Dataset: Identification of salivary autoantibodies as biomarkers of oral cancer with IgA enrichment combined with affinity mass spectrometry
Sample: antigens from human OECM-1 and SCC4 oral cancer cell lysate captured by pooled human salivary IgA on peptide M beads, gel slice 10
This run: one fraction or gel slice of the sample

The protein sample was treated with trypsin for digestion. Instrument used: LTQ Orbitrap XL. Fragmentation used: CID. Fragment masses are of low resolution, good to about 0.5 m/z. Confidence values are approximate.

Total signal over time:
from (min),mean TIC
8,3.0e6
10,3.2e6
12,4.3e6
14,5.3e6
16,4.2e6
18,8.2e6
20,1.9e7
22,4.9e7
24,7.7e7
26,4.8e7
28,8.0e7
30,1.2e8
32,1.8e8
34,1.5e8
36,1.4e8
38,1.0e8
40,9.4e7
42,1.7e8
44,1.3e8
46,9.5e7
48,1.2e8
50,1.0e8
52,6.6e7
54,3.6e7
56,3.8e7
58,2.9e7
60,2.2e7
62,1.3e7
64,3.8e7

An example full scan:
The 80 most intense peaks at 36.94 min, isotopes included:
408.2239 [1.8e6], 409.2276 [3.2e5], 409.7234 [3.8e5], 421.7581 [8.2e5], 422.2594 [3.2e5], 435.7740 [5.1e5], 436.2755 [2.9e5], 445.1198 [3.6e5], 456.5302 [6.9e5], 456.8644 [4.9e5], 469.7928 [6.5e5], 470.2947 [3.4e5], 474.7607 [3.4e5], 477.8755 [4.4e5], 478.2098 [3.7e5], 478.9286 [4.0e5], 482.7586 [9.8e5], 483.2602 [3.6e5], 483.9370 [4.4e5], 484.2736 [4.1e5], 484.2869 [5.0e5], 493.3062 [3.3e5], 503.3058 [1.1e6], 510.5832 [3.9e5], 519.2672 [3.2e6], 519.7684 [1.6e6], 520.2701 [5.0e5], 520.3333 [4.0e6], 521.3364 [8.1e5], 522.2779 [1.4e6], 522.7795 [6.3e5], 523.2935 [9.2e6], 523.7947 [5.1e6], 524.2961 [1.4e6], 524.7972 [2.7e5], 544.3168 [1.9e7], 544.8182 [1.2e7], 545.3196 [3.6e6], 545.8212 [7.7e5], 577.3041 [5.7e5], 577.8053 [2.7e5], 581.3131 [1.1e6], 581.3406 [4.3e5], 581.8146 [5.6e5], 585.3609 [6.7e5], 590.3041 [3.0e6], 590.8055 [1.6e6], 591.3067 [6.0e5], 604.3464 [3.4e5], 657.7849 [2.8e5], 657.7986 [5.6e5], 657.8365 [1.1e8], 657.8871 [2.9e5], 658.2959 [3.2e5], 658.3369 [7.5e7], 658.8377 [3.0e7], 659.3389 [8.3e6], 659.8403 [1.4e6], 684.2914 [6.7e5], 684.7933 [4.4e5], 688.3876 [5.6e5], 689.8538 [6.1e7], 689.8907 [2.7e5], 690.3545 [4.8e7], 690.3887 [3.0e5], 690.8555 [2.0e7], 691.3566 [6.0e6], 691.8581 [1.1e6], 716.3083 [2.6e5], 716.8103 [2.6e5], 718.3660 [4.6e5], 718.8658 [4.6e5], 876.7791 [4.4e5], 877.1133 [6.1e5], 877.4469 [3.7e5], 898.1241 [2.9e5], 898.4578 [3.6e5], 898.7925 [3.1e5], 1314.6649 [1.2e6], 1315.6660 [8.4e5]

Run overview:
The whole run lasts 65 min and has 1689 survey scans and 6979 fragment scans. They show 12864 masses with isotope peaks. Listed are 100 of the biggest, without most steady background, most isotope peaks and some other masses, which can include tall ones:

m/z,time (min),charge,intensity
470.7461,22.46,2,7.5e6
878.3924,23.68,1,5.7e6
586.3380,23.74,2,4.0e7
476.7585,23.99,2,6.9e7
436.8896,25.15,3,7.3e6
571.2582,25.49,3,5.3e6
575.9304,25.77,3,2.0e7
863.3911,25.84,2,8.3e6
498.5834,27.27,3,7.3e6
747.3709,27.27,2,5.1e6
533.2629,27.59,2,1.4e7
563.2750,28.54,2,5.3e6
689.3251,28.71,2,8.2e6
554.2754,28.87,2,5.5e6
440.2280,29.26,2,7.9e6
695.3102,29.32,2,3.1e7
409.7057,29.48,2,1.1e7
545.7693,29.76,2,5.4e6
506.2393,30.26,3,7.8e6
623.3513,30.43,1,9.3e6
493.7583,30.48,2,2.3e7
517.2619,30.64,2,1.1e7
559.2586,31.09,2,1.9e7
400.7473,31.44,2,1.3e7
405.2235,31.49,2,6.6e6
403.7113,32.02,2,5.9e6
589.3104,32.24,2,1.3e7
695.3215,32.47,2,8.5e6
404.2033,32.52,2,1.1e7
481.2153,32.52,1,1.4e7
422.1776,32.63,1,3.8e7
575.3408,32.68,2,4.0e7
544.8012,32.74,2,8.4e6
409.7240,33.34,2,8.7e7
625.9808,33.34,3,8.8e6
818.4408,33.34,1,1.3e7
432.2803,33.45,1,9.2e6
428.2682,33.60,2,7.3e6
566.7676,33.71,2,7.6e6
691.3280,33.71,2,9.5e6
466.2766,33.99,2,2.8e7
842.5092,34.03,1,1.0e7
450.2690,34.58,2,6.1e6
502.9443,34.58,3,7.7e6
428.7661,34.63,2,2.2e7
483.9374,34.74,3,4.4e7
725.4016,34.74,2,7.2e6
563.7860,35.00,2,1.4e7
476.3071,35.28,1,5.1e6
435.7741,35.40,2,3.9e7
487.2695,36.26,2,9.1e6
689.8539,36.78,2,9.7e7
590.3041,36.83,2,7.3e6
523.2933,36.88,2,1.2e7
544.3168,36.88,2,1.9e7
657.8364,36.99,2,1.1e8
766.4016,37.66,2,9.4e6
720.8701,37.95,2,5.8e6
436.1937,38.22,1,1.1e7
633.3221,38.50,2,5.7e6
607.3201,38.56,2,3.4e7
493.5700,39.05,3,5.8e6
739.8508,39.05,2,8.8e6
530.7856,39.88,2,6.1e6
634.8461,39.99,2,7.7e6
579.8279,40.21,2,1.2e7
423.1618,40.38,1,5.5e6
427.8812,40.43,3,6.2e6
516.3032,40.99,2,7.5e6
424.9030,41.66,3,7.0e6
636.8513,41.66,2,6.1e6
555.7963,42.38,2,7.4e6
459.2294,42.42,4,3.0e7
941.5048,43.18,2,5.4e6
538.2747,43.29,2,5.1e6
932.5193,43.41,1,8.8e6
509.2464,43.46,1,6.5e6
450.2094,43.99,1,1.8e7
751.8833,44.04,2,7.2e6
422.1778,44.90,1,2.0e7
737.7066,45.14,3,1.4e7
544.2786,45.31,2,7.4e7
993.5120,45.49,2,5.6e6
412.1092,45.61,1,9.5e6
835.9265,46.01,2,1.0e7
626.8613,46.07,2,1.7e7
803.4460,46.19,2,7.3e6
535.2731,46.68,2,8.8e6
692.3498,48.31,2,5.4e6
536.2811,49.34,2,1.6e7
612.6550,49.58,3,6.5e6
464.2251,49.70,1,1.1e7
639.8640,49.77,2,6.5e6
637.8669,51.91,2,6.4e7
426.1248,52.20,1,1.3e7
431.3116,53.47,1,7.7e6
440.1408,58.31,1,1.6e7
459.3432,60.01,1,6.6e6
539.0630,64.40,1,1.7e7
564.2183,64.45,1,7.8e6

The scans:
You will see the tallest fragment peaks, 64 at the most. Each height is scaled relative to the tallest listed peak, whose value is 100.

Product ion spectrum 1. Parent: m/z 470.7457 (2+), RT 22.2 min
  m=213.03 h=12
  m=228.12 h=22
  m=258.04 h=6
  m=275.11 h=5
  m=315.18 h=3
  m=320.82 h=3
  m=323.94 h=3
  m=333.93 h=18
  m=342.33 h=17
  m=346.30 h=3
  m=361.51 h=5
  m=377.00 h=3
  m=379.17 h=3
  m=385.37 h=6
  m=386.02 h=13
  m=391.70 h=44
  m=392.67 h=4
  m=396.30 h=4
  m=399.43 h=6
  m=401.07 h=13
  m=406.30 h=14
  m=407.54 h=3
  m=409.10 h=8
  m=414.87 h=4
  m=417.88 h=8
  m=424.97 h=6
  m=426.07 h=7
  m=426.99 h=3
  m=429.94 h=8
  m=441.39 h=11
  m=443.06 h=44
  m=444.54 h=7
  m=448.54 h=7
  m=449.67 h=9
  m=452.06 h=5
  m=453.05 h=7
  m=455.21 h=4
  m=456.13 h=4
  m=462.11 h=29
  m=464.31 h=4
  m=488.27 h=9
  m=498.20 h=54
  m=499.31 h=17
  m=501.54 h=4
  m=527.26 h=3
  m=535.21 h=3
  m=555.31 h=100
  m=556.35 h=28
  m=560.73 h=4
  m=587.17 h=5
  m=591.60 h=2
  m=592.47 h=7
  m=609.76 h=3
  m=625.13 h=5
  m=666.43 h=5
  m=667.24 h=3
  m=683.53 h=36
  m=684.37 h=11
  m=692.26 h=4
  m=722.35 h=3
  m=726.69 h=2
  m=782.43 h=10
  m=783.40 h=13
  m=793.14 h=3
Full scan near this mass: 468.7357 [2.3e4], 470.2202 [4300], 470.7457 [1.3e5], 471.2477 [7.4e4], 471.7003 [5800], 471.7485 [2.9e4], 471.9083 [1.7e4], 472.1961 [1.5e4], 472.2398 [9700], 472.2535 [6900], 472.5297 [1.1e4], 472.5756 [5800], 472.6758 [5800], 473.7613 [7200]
Sequence: SAVQGPPER
P(correct): 99%
Protein: Immunoglobulin heavy constant alpha 1 (IGHA1, P01876) (or a close relative)
Explained peaks:
y(5): 555.31
y(4): 498.20
y(7)^2+: 391.70
b(5): 443.06
y(6): 683.53
y(5) isotope: 556.35
y(4) isotope: 499.31
y(6)^2+: 342.33
y(3): 401.07
b(4): 386.02
y(6) isotope: 684.37
y(7): 782.43
b(5)-NH3: 426.07
b(3): 258.04
b(5)-NH3 isotope: 426.99

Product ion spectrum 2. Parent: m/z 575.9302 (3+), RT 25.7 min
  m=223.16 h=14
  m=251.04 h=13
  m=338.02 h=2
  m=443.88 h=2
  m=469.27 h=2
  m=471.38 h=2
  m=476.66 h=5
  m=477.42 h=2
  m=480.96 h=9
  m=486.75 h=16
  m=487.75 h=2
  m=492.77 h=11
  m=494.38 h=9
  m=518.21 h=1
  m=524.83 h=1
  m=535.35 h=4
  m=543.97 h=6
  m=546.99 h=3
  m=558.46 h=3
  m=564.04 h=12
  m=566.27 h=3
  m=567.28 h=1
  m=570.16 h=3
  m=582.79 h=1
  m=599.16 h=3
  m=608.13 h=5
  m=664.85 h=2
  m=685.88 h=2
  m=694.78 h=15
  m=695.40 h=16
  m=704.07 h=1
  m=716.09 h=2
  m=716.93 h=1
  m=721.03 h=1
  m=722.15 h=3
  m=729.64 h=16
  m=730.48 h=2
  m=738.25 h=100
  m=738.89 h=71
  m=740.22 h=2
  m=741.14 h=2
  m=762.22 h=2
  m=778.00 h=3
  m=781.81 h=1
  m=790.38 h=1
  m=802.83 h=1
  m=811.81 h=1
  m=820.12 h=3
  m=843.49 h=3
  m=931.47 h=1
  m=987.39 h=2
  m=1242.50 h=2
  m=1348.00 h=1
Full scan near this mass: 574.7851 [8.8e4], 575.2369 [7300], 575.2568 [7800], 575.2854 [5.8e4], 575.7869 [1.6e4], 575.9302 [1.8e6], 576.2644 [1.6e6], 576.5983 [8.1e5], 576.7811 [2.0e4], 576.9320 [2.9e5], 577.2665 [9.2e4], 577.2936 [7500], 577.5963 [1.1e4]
Sequence: SYSC(+71.04)QVTHEGSTVEK
P(correct): 90%
Protein: Immunoglobulin lambda-1 light chain (P0DOX8) (or a close relative)
Explained peaks:
y(13)^2+: 738.25
y(13)-H2O^2+ or y(13)-NH3^2+: 729.64
y(13)-H2O^3+: 486.75
y(12)^2+: 694.78
a(2): 223.16
b(2): 251.04
y(13)^3+: 492.77
b(8)-NH3^2+: 480.96
y(9)^2+: 494.38
y(10)^2+: 543.97
y(11)^2+: 608.13
y(14)^2+: 820.12
y(14)^3+: 546.99
b(6)-NH3: 722.15
prec-H2O^3+: 570.16
y(9): 987.39

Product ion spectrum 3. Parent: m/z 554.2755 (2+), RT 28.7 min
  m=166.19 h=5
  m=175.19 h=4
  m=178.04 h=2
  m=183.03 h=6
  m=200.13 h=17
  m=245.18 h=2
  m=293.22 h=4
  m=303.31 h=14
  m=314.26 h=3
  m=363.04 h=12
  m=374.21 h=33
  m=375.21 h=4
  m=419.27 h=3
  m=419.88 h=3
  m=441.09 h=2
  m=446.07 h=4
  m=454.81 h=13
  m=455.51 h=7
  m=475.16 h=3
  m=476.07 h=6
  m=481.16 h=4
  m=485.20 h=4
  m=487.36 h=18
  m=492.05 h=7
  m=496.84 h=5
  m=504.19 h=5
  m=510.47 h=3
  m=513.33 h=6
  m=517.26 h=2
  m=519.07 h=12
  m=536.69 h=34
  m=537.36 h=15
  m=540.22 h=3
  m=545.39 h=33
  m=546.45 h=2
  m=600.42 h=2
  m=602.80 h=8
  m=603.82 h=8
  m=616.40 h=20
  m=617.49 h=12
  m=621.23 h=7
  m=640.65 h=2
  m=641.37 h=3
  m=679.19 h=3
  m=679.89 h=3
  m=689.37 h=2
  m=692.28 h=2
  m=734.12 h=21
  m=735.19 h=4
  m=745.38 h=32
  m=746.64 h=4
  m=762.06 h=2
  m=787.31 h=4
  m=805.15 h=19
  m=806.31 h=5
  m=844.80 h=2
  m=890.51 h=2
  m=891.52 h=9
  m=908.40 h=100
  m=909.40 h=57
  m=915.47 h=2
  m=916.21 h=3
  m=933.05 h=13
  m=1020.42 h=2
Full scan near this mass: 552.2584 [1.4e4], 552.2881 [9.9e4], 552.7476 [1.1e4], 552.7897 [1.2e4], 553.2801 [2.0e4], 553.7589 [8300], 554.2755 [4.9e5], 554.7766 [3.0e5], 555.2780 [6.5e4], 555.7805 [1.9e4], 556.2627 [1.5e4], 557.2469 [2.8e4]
Sequence: AQYEEIAQR
P(correct): 99%
Protein: Keratin, type II cytoskeletal 2 epidermal (KRT2, P35908) (or a close relative), a common contaminant
Explained peaks:
y(7): 908.40
y(7) isotope: 909.40
prec-H2O^2+: 545.39
y(3): 374.21
y(6): 745.38
b(6): 734.12
y(5): 616.40
b(7): 805.15
y(4): 487.36
b(2): 200.13
y(2): 303.31
y(7)^2+: 454.81
b(3): 363.04
y(8)^2+: 519.07
y(7)-NH3: 891.52
b(4): 492.05
b(5): 621.23
b(2)-NH3: 183.03
b(7) isotope: 806.31
b(6) isotope: 735.19
y(3) isotope: 375.21
y(1): 175.19
b(7)-H2O: 787.31
b(4)-NH3: 475.16
b(8)-H2O: 915.47
y(7)-H2O: 890.51

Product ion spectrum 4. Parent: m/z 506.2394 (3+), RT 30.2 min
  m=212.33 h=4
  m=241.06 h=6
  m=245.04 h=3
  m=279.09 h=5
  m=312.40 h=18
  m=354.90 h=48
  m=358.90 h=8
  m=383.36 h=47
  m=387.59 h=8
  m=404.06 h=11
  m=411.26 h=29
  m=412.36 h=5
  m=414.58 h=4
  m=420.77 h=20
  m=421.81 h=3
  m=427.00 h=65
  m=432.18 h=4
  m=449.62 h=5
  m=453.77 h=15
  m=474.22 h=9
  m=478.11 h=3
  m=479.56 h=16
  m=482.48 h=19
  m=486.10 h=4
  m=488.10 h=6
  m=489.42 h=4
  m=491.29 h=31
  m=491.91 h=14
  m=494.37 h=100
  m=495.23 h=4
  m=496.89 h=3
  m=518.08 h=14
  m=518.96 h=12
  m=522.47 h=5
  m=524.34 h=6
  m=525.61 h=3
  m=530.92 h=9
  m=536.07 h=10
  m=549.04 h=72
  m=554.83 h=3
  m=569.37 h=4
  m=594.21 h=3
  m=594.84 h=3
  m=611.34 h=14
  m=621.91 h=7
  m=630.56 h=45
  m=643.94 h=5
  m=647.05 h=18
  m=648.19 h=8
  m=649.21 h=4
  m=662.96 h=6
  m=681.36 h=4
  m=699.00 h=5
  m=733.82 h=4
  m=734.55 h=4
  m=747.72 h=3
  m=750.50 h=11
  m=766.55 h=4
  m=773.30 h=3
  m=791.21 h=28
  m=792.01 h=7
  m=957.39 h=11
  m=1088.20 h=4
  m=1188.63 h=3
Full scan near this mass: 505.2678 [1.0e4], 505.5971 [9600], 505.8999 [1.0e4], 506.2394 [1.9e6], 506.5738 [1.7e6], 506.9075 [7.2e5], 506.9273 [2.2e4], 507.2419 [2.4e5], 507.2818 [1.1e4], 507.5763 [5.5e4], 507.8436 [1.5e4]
Sequence: QEYDESGPSIVHR
P(correct): 99%
Protein: Actin, cytoplasmic 2 (ACTG1, P63261) (or a close relative)
Explained peaks:
y(10)^2+: 549.04
y(8)^2+: 427.00
y(6)^2+: 354.90
y(7)^2+: 383.36
y(11)^2+: 630.56
y(9)^2+: 491.29
y(3): 411.26
b(7)-H2O: 791.21
y(11)^3+: 420.77
y(9)-H2O^2+: 482.48
y(2): 312.40
b(8)^2+: 453.77
y(5): 611.34
b(4)-H2O: 518.08
b(3)-NH3: 404.06
b(4): 536.07
b(2)-NH3: 241.06
y(4): 524.34
y(3) isotope: 412.36

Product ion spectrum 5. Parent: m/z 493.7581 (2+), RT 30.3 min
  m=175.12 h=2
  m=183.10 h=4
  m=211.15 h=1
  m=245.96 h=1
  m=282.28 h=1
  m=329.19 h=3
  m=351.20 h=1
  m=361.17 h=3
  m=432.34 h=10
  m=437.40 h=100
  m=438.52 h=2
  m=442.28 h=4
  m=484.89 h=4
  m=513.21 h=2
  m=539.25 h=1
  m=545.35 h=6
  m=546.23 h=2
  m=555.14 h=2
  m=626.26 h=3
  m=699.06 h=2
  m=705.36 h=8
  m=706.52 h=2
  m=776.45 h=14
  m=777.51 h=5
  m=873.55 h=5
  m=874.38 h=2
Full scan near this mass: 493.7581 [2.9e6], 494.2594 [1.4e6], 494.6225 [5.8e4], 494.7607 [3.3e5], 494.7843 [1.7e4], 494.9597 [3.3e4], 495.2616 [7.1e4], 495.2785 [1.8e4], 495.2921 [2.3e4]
Sequence: IPAC(+57.02)IAGER
P(correct): 99%
Protein: Neutrophil defensin 3 (DEFA3, P59666) (or a close relative)
Explained peaks:
y(8)^2+: 437.40
y(7): 776.45
y(4): 432.34
y(6): 705.36
y(5): 545.35
y(8): 873.55
y(7) isotope: 777.51
prec-H2O^2+: 484.89
b(4): 442.28
a(2): 183.10
y(3): 361.17
b(6): 626.26
y(8) isotope: 874.38
y(6) isotope: 706.52
y(5) isotope: 546.23
y(1): 175.12
b(2): 211.15

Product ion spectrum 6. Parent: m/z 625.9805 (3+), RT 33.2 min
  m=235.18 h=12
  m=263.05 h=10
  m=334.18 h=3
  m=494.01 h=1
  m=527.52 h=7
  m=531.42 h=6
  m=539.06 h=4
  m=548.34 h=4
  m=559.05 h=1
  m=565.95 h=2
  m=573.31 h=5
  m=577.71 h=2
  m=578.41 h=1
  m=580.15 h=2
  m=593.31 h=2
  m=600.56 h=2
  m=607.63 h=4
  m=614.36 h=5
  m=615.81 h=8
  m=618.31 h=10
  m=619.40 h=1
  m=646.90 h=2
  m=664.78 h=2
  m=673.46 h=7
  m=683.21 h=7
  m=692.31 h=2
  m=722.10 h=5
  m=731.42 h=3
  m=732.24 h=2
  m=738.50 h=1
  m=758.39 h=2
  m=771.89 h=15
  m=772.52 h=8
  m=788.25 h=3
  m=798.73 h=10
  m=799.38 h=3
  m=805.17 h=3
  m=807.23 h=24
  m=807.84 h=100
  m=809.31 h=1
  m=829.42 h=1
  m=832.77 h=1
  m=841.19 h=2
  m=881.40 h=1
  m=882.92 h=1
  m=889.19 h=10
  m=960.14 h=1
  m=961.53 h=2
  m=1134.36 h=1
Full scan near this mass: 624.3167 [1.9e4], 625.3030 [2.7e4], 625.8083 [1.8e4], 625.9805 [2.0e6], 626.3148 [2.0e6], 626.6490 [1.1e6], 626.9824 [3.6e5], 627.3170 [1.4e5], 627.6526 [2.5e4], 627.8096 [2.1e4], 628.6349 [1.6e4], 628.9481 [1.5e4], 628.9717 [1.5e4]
Sequence: VYAC(+57.02)EVTHQGLSSPVTK
P(correct): 99%
Protein: Immunoglobulin kappa light chain (P0DOX7) (or a close relative)
Explained peaks:
y(15)^2+: 807.84
y(14)^2+: 771.89
a(2): 235.18
y(6): 618.31
y(16)^2+: 889.19
b(2): 263.05
y(15)-H2O^2+ or y(15)-NH3^2+: 798.73
b(12)^2+: 673.46
y(10)^2+: 527.52
y(5): 531.42
b(10)^2+: 573.31
b(6): 722.10
y(8): 788.25
y(7): 731.42
b(3): 334.18
y(11)^2+: 577.71
y(7) isotope: 732.24
y(6) isotope: 619.40

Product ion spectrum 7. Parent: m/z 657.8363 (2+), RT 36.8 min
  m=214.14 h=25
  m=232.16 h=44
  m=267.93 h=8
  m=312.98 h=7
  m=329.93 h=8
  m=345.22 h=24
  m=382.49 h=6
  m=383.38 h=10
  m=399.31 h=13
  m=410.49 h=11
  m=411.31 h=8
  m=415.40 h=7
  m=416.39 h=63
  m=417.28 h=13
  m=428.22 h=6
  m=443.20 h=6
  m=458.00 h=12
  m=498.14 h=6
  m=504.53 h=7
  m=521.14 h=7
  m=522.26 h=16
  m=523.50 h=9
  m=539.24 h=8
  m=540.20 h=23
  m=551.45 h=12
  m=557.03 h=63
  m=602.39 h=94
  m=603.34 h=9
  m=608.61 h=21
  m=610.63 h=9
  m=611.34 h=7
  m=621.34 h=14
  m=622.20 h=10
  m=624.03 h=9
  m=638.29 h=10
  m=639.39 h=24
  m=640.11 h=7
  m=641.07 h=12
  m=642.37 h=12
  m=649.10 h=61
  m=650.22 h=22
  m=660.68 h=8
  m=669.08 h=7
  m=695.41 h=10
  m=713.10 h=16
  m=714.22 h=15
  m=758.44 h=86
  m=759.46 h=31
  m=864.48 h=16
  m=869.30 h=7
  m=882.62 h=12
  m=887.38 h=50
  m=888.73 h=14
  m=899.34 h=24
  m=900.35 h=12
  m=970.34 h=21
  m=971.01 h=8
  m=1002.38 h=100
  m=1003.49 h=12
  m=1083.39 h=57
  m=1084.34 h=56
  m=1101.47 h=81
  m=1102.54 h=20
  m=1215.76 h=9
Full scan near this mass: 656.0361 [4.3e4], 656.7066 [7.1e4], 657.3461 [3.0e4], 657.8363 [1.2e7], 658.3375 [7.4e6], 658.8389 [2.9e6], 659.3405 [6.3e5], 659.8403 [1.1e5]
Sequence: VNVDEVGGEALGR
P(correct): 99%
Protein: Hemoglobin subunit beta (HBB, P68871) (or a close relative)
Explained peaks:
y(10): 1002.38
y(6): 602.39
y(8): 758.44
y(11): 1101.47
y(4): 416.39
b(5): 557.03
prec-H2O^2+: 649.10
b(11): 1083.39
y(9): 887.38
y(2): 232.16
y(8) isotope: 759.46
b(2): 214.14
y(3): 345.22
b(9): 899.34
b(5)-NH3: 540.20
b(10): 970.34
y(11) isotope: 1102.54
b(7): 713.10
y(4) isotope: 417.28
y(10) isotope: 1003.49
b(9) isotope: 900.35
y(11)^2+: 551.45
b(7)-H2O: 695.41
b(6)-H2O: 638.29
y(12): 1215.76
y(6) isotope: 603.34
b(5)-H2O: 539.24
b(3): 312.98
y(9)-H2O: 869.30
b(4): 428.22

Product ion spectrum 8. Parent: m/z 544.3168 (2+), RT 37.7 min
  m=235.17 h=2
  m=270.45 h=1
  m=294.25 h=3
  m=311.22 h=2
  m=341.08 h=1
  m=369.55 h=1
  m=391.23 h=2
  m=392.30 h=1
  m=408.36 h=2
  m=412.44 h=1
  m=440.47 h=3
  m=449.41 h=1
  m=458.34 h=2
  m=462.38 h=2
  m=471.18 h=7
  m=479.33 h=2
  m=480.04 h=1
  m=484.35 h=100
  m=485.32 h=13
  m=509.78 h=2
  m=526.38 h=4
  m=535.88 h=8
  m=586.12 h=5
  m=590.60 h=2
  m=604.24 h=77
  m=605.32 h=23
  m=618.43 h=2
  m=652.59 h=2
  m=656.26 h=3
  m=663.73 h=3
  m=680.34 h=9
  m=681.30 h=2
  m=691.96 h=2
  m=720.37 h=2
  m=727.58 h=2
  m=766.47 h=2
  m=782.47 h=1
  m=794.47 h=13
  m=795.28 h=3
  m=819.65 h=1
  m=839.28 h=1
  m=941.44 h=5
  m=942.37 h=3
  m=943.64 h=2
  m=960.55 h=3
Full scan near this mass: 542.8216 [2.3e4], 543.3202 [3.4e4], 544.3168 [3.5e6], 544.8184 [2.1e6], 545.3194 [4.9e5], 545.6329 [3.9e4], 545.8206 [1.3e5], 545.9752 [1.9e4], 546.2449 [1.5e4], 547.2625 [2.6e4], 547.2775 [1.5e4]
Sequence: LRVDPVNFK
P(correct): 99%
Protein: Hemoglobin subunit alpha (HBA1, P69905) (or a close relative)
Explained peaks:
b(4): 484.35
y(5): 604.24
y(5) isotope: 605.32
b(4) isotope: 485.32
b(7): 794.47
b(6): 680.34
b(8): 941.44
y(2): 294.25
b(8) isotope: 942.37
b(7) isotope: 795.28
b(6) isotope: 681.30
y(3): 408.36

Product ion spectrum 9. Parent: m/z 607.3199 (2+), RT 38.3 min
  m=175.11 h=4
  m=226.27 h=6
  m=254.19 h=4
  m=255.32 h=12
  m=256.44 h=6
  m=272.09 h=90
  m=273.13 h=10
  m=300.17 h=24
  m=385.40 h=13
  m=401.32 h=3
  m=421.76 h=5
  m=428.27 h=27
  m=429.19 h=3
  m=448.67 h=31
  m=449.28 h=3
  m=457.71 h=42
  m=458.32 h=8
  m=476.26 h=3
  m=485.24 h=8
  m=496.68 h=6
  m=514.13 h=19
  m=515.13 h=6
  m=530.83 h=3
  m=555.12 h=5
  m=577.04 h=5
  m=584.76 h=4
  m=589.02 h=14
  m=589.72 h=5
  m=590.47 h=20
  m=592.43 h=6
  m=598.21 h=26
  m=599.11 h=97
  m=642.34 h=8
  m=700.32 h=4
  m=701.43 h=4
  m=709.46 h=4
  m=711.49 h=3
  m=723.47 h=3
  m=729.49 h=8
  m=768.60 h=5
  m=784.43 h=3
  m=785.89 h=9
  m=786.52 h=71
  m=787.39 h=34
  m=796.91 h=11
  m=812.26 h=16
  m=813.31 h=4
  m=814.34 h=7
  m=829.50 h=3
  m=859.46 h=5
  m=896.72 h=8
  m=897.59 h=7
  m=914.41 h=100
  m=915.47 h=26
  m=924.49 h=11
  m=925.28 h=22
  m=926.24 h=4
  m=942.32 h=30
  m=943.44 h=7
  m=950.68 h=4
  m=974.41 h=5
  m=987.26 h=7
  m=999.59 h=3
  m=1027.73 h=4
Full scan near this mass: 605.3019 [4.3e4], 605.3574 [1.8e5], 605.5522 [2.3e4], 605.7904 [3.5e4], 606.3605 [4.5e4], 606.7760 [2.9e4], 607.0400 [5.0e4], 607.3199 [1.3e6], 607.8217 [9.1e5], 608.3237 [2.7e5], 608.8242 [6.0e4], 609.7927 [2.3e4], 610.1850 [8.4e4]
Sequence: WLQGSQELPR
P(correct): 99%
Protein: Immunoglobulin alpha-2 heavy chain (P0DOX2) (or a close relative)
Explained peaks:
y(8): 914.41
prec-NH3^2+: 599.11
y(2) or a(2): 272.09
y(7): 786.52
y(8)^2+: 457.71
y(7) isotope: 787.39
b(8): 942.32
b(3): 428.27
y(8) isotope: 915.47
prec-H2O^2+: 598.21
b(2): 300.17
y(4) or y(9)^2+: 514.13
b(7)-NH3: 812.26
y(3): 385.40
b(8)-H2O: 924.49
y(5): 642.34
b(4): 485.24
y(6): 729.49
b(8) isotope: 943.44
b(5)-NH3: 555.12
y(1): 175.11
b(7)-NH3 isotope: 813.31
b(6): 700.32
y(2)-H2O: 254.19
y(9): 1027.73
b(7): 829.50
y(6)-H2O: 711.49
b(3) isotope: 429.19

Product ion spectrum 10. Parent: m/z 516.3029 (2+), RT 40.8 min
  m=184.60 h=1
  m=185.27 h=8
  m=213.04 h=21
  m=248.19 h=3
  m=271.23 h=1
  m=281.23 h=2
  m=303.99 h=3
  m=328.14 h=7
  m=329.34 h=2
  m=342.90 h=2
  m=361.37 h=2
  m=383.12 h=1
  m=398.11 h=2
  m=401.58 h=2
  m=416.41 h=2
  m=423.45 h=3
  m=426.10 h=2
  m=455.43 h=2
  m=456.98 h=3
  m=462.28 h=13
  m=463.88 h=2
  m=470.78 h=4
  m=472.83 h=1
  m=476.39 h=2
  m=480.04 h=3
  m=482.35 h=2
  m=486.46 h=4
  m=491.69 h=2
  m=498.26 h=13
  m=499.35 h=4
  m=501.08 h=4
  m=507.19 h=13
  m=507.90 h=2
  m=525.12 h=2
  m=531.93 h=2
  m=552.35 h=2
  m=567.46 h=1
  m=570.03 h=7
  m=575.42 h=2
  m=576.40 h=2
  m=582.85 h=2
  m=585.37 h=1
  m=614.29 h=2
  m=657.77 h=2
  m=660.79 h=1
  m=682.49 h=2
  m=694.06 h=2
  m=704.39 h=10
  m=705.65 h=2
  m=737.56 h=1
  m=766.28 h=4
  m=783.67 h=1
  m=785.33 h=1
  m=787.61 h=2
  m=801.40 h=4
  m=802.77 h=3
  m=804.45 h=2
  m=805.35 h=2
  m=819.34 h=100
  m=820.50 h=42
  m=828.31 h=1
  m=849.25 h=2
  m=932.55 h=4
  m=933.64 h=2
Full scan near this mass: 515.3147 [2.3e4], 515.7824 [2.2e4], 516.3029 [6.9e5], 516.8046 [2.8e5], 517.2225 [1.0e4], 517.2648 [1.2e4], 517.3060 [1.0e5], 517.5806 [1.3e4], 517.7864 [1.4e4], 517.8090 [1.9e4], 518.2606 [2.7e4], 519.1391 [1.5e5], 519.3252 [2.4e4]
Sequence: VLDELTLTK
P(correct): 99%
Protein: Keratin, type I cytoskeletal 10 (KRT10, P13645) (or a close relative), a common contaminant
Explained peaks:
y(7): 819.34
y(7) isotope: 820.50
b(2): 213.04
y(4): 462.28
prec-H2O^2+: 507.19
y(6): 704.39
a(2): 185.27
b(3): 328.14
y(7)-H2O: 801.40
y(8): 932.55
b(7)-H2O: 766.28
y(2): 248.19
b(5)-H2O: 552.35
y(3): 361.37
y(8) isotope: 933.64

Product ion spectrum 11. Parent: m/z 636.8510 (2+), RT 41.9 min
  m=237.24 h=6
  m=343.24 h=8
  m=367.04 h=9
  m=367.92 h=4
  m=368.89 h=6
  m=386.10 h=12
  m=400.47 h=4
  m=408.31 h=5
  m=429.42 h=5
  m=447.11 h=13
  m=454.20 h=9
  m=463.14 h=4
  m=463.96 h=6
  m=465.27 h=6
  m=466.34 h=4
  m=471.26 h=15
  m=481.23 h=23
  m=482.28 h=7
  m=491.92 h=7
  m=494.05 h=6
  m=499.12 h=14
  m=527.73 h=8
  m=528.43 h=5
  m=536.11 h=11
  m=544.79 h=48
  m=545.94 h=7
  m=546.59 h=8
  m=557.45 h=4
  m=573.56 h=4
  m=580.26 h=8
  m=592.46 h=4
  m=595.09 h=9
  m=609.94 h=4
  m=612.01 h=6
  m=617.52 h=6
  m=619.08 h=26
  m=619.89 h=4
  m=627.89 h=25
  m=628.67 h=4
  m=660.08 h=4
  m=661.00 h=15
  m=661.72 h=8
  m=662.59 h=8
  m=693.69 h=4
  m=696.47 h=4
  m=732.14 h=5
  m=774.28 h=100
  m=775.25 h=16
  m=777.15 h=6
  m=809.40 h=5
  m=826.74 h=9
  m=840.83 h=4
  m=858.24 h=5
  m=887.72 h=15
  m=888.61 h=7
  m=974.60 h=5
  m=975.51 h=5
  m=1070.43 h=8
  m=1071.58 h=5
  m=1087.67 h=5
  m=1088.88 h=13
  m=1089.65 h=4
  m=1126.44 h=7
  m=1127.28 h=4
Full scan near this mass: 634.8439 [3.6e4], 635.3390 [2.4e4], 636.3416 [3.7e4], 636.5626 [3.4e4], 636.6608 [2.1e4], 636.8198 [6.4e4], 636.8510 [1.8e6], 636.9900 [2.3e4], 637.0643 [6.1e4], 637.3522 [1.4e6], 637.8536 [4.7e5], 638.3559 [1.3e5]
Sequence: ALNSIIDVYHK
P(correct): 99%
Protein: Protein S100-A8 (S100A8, P05109)
Explained peaks:
y(6): 774.28
y(9)^2+: 544.79
prec-H2O^2+: 627.89
b(5)-H2O: 481.23
y(6) isotope: 775.25
a(5): 471.26
y(7): 887.72
b(5): 499.12
y(9): 1088.88
y(3): 447.11
b(4): 386.10
y(9)-H2O^2+: 536.11
b(8): 826.74
y(4): 546.59
y(7) isotope: 888.61
y(8): 974.60
b(8)-NH3: 809.40
y(4)-H2O: 528.43

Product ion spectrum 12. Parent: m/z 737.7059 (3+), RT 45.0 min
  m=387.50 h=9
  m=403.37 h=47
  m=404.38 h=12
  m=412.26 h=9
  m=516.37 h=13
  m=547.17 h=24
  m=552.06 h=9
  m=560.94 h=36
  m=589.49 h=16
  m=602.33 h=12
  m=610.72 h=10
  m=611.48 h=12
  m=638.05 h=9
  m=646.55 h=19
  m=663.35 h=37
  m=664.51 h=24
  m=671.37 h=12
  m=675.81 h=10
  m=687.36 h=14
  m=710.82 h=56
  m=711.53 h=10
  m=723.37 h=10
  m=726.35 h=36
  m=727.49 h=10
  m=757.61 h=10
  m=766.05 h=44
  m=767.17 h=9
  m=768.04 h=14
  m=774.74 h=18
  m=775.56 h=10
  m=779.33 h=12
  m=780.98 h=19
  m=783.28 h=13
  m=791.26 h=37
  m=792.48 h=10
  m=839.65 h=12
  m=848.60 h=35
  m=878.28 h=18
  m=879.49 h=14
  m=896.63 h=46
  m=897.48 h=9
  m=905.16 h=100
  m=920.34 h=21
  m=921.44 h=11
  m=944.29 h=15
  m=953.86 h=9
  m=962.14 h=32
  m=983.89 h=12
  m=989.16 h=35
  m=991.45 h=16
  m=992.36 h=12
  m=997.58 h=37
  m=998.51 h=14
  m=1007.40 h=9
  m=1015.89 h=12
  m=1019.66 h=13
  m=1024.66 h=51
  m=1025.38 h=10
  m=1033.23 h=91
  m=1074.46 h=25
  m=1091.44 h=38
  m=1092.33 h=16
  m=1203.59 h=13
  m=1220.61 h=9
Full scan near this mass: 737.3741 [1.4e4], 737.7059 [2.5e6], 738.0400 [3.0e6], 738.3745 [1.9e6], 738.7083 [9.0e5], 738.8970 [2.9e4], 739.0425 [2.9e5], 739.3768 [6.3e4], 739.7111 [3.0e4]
Sequence: LGEHNIDVLEGNEQFINAAK
P(correct): 99%
Protein: Trypsin (P00761, Sus scrofa), a common contaminant
Explained peaks:
b(16)^2+: 905.16
b(19)^2+: 1033.23
b(13)^2+: 710.82
y(4): 403.37
y(10): 1091.44
b(18)^2+: 997.58
y(6): 663.35
y(7): 791.26
b(10)^2+: 560.94
b(15)^2+: 848.60
b(17)^2+: 962.14
y(8): 920.34
b(12)^2+: 646.55
b(14)^2+ or y(14)^2+: 774.74
b(8): 878.28
b(9): 991.45
b(11)^2+: 589.49
y(10) isotope: 1092.33
y(5): 516.37
b(7): 779.33
y(4) isotope: 404.38
b(9) isotope: 992.36
y(8) isotope: 921.44
y(11)^2+: 610.72
y(11): 1220.61

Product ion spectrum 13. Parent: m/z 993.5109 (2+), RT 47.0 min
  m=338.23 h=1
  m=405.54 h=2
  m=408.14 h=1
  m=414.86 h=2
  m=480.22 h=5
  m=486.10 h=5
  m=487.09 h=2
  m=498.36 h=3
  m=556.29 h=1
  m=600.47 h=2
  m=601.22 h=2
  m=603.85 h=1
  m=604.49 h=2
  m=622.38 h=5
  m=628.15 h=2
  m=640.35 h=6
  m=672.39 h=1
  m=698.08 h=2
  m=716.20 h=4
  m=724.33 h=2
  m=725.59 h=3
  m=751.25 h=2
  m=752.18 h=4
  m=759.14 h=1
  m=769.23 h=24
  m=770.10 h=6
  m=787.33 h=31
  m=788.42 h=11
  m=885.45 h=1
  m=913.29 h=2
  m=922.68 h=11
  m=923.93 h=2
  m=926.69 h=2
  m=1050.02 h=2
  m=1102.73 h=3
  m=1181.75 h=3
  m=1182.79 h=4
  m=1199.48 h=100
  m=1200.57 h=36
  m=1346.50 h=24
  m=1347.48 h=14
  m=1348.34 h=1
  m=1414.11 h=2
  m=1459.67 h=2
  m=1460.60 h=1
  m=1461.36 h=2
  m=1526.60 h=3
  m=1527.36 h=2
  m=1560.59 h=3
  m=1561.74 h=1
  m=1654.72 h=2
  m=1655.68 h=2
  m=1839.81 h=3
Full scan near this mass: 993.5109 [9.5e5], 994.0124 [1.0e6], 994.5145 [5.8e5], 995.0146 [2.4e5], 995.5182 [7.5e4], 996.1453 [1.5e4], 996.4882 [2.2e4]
Sequence: AAPSVTLFPPSSEELQANK
P(correct): 99%
Protein: Immunoglobulin lambda constant 2 (IGLC2, P0DOY2) (or a close relative)
Explained peaks:
y(11): 1199.48
y(11) isotope: 1200.57
b(8): 787.33
b(8)-H2O: 769.23
y(12): 1346.50
y(12) isotope: 1347.48
y(17)^2+: 922.68
b(8) isotope: 788.42
b(8)-H2O isotope: 770.10
b(7): 640.35
b(7)-H2O: 622.38
y(14): 1560.59
b(18): 1839.81
b(15): 1526.60
b(16): 1654.72
b(16) isotope: 1655.68
y(13): 1459.67
y(14) isotope: 1561.74
y(13) isotope: 1460.60

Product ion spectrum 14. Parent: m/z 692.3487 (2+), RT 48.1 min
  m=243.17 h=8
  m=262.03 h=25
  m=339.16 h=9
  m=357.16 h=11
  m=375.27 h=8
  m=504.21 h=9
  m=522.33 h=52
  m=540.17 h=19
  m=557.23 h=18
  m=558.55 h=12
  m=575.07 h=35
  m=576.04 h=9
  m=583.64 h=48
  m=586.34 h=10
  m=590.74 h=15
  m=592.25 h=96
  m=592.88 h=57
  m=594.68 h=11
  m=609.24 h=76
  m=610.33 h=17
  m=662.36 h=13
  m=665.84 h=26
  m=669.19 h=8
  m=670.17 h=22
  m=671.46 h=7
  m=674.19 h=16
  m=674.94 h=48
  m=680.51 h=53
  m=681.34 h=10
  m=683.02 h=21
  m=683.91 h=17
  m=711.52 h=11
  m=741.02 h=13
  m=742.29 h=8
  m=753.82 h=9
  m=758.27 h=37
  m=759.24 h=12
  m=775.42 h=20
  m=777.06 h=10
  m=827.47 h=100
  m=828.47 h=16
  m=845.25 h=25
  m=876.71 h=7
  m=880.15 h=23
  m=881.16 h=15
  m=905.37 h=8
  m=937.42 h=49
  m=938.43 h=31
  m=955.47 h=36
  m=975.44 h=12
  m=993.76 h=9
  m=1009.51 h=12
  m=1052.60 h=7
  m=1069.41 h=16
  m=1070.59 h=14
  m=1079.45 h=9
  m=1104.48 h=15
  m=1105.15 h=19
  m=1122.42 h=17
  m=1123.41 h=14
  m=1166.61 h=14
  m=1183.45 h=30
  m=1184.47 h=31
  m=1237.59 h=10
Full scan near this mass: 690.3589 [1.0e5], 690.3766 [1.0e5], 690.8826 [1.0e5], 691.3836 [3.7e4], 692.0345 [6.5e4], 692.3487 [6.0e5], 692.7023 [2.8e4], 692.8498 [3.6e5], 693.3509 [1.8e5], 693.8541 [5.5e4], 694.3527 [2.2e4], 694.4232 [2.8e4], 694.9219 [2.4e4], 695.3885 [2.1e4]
Sequence: SLNNQFASFIDK
P(correct): 99%
Protein: Keratin, type II cytoskeletal 1 (KRT1, P04264) (or a close relative), a common contaminant
Explained peaks:
y(7): 827.47
y(10)^2+: 592.25
y(5): 609.24
y(6): 680.51
y(4): 522.33
y(8): 955.47
y(10): 1183.45
y(2): 262.03
b(7): 775.42
b(5)-NH3: 540.17
b(5): 557.23
y(5) isotope: 610.33
b(10): 1122.42
y(9): 1069.41
y(7) isotope: 828.47
b(10)-H2O: 1104.48
y(10)-NH3: 1166.61
y(9) isotope: 1070.59
b(10) isotope: 1123.41
y(6)-H2O: 662.36
b(9): 1009.51
y(3)-H2O: 357.16
b(11): 1237.59
y(6) isotope: 681.34
y(4)-H2O: 504.21
y(3): 375.27
y(9)-NH3: 1052.60

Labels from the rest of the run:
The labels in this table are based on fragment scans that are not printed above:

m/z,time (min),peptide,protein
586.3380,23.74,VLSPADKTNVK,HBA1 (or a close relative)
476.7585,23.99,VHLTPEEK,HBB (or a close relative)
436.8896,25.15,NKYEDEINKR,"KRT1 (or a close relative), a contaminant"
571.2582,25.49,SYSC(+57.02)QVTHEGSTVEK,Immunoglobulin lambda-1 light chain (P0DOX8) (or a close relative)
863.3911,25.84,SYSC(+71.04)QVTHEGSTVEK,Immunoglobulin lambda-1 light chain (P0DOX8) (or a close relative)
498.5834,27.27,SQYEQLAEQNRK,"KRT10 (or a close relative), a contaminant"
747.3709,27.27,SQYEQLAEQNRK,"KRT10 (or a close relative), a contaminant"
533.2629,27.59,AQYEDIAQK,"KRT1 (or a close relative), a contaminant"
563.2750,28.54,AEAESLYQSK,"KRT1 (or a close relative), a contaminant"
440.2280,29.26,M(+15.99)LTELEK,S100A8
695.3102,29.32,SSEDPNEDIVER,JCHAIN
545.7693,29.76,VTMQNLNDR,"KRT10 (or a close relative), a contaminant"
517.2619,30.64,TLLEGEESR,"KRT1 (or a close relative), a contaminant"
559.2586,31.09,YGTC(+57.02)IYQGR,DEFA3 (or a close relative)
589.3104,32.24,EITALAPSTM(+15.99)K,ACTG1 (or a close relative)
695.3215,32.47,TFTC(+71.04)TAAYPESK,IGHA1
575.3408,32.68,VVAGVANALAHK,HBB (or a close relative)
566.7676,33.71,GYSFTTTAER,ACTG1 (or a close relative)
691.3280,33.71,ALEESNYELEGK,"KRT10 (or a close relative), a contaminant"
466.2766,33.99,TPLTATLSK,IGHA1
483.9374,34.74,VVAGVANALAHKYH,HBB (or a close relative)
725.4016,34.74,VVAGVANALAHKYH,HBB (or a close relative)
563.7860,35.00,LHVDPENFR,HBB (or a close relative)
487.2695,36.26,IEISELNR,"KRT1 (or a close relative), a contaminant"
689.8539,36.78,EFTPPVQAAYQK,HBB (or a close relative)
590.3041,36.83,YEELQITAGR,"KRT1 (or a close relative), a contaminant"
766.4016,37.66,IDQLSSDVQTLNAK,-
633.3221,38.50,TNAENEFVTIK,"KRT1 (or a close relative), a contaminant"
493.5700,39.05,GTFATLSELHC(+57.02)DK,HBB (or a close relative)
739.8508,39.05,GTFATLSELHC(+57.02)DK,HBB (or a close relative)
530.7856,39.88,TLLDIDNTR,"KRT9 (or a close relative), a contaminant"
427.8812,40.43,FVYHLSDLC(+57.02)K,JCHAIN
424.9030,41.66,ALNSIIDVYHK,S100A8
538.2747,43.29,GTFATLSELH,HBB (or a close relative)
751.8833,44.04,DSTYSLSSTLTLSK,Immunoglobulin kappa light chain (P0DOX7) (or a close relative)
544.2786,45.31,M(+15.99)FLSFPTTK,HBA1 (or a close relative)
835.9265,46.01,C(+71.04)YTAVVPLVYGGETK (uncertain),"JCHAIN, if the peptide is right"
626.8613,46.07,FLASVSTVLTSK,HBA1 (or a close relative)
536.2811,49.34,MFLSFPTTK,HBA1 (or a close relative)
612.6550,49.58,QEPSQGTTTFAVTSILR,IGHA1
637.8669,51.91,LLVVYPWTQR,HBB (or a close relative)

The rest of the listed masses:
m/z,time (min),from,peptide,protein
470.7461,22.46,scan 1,SAVQGPPER,IGHA1 (or a close relative)
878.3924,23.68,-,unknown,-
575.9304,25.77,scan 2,SYSC(+71.04)QVTHEGSTVEK,Immunoglobulin lambda-1 light chain (P0DOX8) (or a close relative)
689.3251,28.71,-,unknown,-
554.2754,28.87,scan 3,AQYEEIAQR,"KRT2 (or a close relative), a contaminant"
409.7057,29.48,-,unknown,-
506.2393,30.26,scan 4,QEYDESGPSIVHR,ACTG1 (or a close relative)
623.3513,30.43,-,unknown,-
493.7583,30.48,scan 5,IPAC(+57.02)IAGER,DEFA3 (or a close relative)
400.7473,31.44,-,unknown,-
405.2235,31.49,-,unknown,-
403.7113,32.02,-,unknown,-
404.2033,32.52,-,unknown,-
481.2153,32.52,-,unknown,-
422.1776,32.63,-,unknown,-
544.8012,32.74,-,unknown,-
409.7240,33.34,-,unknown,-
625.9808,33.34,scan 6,VYAC(+57.02)EVTHQGLSSPVTK,Immunoglobulin kappa light chain (P0DOX7) (or a close relative)
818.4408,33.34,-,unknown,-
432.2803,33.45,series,"likely a PEG-type polymer or detergent, one of a series 44.026 Da apart in neutral mass",-
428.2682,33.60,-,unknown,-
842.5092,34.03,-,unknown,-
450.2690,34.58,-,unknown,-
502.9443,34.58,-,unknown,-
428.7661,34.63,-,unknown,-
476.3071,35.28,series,"likely a PEG-type polymer or detergent, one of a series 44.026 Da apart in neutral mass",-
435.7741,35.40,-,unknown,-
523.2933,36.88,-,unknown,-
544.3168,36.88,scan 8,LRVDPVNFK,HBA1 (or a close relative)
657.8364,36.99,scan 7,VNVDEVGGEALGR,HBB (or a close relative)
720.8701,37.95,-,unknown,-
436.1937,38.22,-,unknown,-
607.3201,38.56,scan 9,WLQGSQELPR,Immunoglobulin alpha-2 heavy chain (P0DOX2) (or a close relative)
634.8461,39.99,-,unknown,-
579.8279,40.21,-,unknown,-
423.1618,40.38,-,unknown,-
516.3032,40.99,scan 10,VLDELTLTK,"KRT10 (or a close relative), a contaminant"
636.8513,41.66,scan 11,ALNSIIDVYHK,S100A8
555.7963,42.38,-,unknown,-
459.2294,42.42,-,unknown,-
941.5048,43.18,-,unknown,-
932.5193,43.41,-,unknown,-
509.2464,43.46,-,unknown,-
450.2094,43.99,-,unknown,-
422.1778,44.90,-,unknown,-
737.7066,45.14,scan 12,LGEHNIDVLEGNEQFINAAK,"Trypsin (P00761) of Sus scrofa, a contaminant"
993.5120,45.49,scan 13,AAPSVTLFPPSSEELQANK,IGLC2 (or a close relative)
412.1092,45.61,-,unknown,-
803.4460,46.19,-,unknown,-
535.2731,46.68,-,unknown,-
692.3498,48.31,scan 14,SLNNQFASFIDK,"KRT1 (or a close relative), a contaminant"
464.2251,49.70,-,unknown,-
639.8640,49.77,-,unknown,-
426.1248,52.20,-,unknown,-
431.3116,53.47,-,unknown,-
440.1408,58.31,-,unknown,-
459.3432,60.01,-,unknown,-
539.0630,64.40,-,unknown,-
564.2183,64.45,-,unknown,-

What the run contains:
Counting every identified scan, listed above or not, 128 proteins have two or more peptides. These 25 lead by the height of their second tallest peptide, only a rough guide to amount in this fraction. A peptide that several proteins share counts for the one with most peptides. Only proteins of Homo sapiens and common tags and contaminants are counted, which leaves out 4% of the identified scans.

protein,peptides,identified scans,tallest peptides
"Hemoglobin subunit beta (HBB, P68871)",31,460,1.1e8 9.7e7 6.9e7
"Hemoglobin subunit alpha (HBA1, P69905)",23,243,1.1e8 7.4e7 4.3e7
"Trypsin (P00761, Sus scrofa), a common contaminant",8,79,1.2e8 4.3e7 1.4e7
"Neutrophil defensin 3 (DEFA3, P59666) (or a close relative)",5,26,2.3e7 1.9e7 4.2e6
"Immunoglobulin heavy constant alpha 1 (IGHA1, P01876)",14,66,2.8e7 1.4e7 8.5e6
Immunoglobulin alpha-2 heavy chain (P0DOX2),22,64,3.4e7 1.4e7 2.4e6
"Keratin, type II cytoskeletal 1 (KRT1, P04264), a common contaminant",45,135,1.4e7 1.1e7 9.9e6
"Immunoglobulin J chain (JCHAIN, P01591)",9,44,3.1e7 1.0e7 6.2e6
"Actin, cytoplasmic 2 (ACTG1, P63261) (or a close relative)",23,68,1.3e7 7.8e6 7.6e6
"Keratin, type I cytoskeletal 10 (KRT10, P13645), a common contaminant",33,89,9.5e6 7.5e6 6.8e6
Immunoglobulin kappa light chain (P0DOX7),19,160,8.8e6 7.2e6 6.8e6
"Protein S100-A8 (S100A8, P05109)",5,18,7.9e6 7.0e6 6.3e6
"Keratin, type I cytoskeletal 9 (KRT9, P35527), a common contaminant",24,71,6.1e6 5.8e6 5.6e6
"Immunoglobulin lambda constant 2 (IGLC2, P0DOY2) (or a close relative)",3,28,2.1e7 5.6e6 1.4e4
"Keratin, type II cytoskeletal 2 epidermal (KRT2, P35908), a common contaminant",31,88,6.2e6 5.5e6 4.3e6
"Prolactin-inducible protein (PIP, P12273)",7,32,4.9e6 4.5e6 4.0e6
Immunoglobulin lambda-1 light chain (P0DOX8) (or a close relative),8,39,2.0e7 4.4e6 3.5e6
"L-lactate dehydrogenase A chain (LDHA, P00338)",14,32,4.3e6 4.1e6 2.0e6
"Beta-lactoglobulin (LGB, P02754, Bos taurus), a common contaminant",9,19,3.3e6 3.2e6 3.1e6
"Hemoglobin subunit delta (HBD, P02042)",7,21,3.5e6 3.0e6 2.0e6
"BPI fold-containing family A member 1 (BPIFA1, Q9NP55)",7,18,3.3e6 2.7e6 1.9e6
"Ras-related C3 botulinum toxin substrate 2 (RAC2, P15153)",8,18,4.0e6 2.5e6 1.8e6
"BPI fold-containing family A member 2 (BPIFA2, Q96DR5)",12,20,3.0e6 2.3e6 2.0e6
"Immunoglobulin kappa variable 3-20 (IGKV3-20, P01619)",5,11,2.2e6 2.1e6 2.0e6
"Histone H4 (H4C1, P62805)",5,12,1.8e6 1.7e6 1.3e6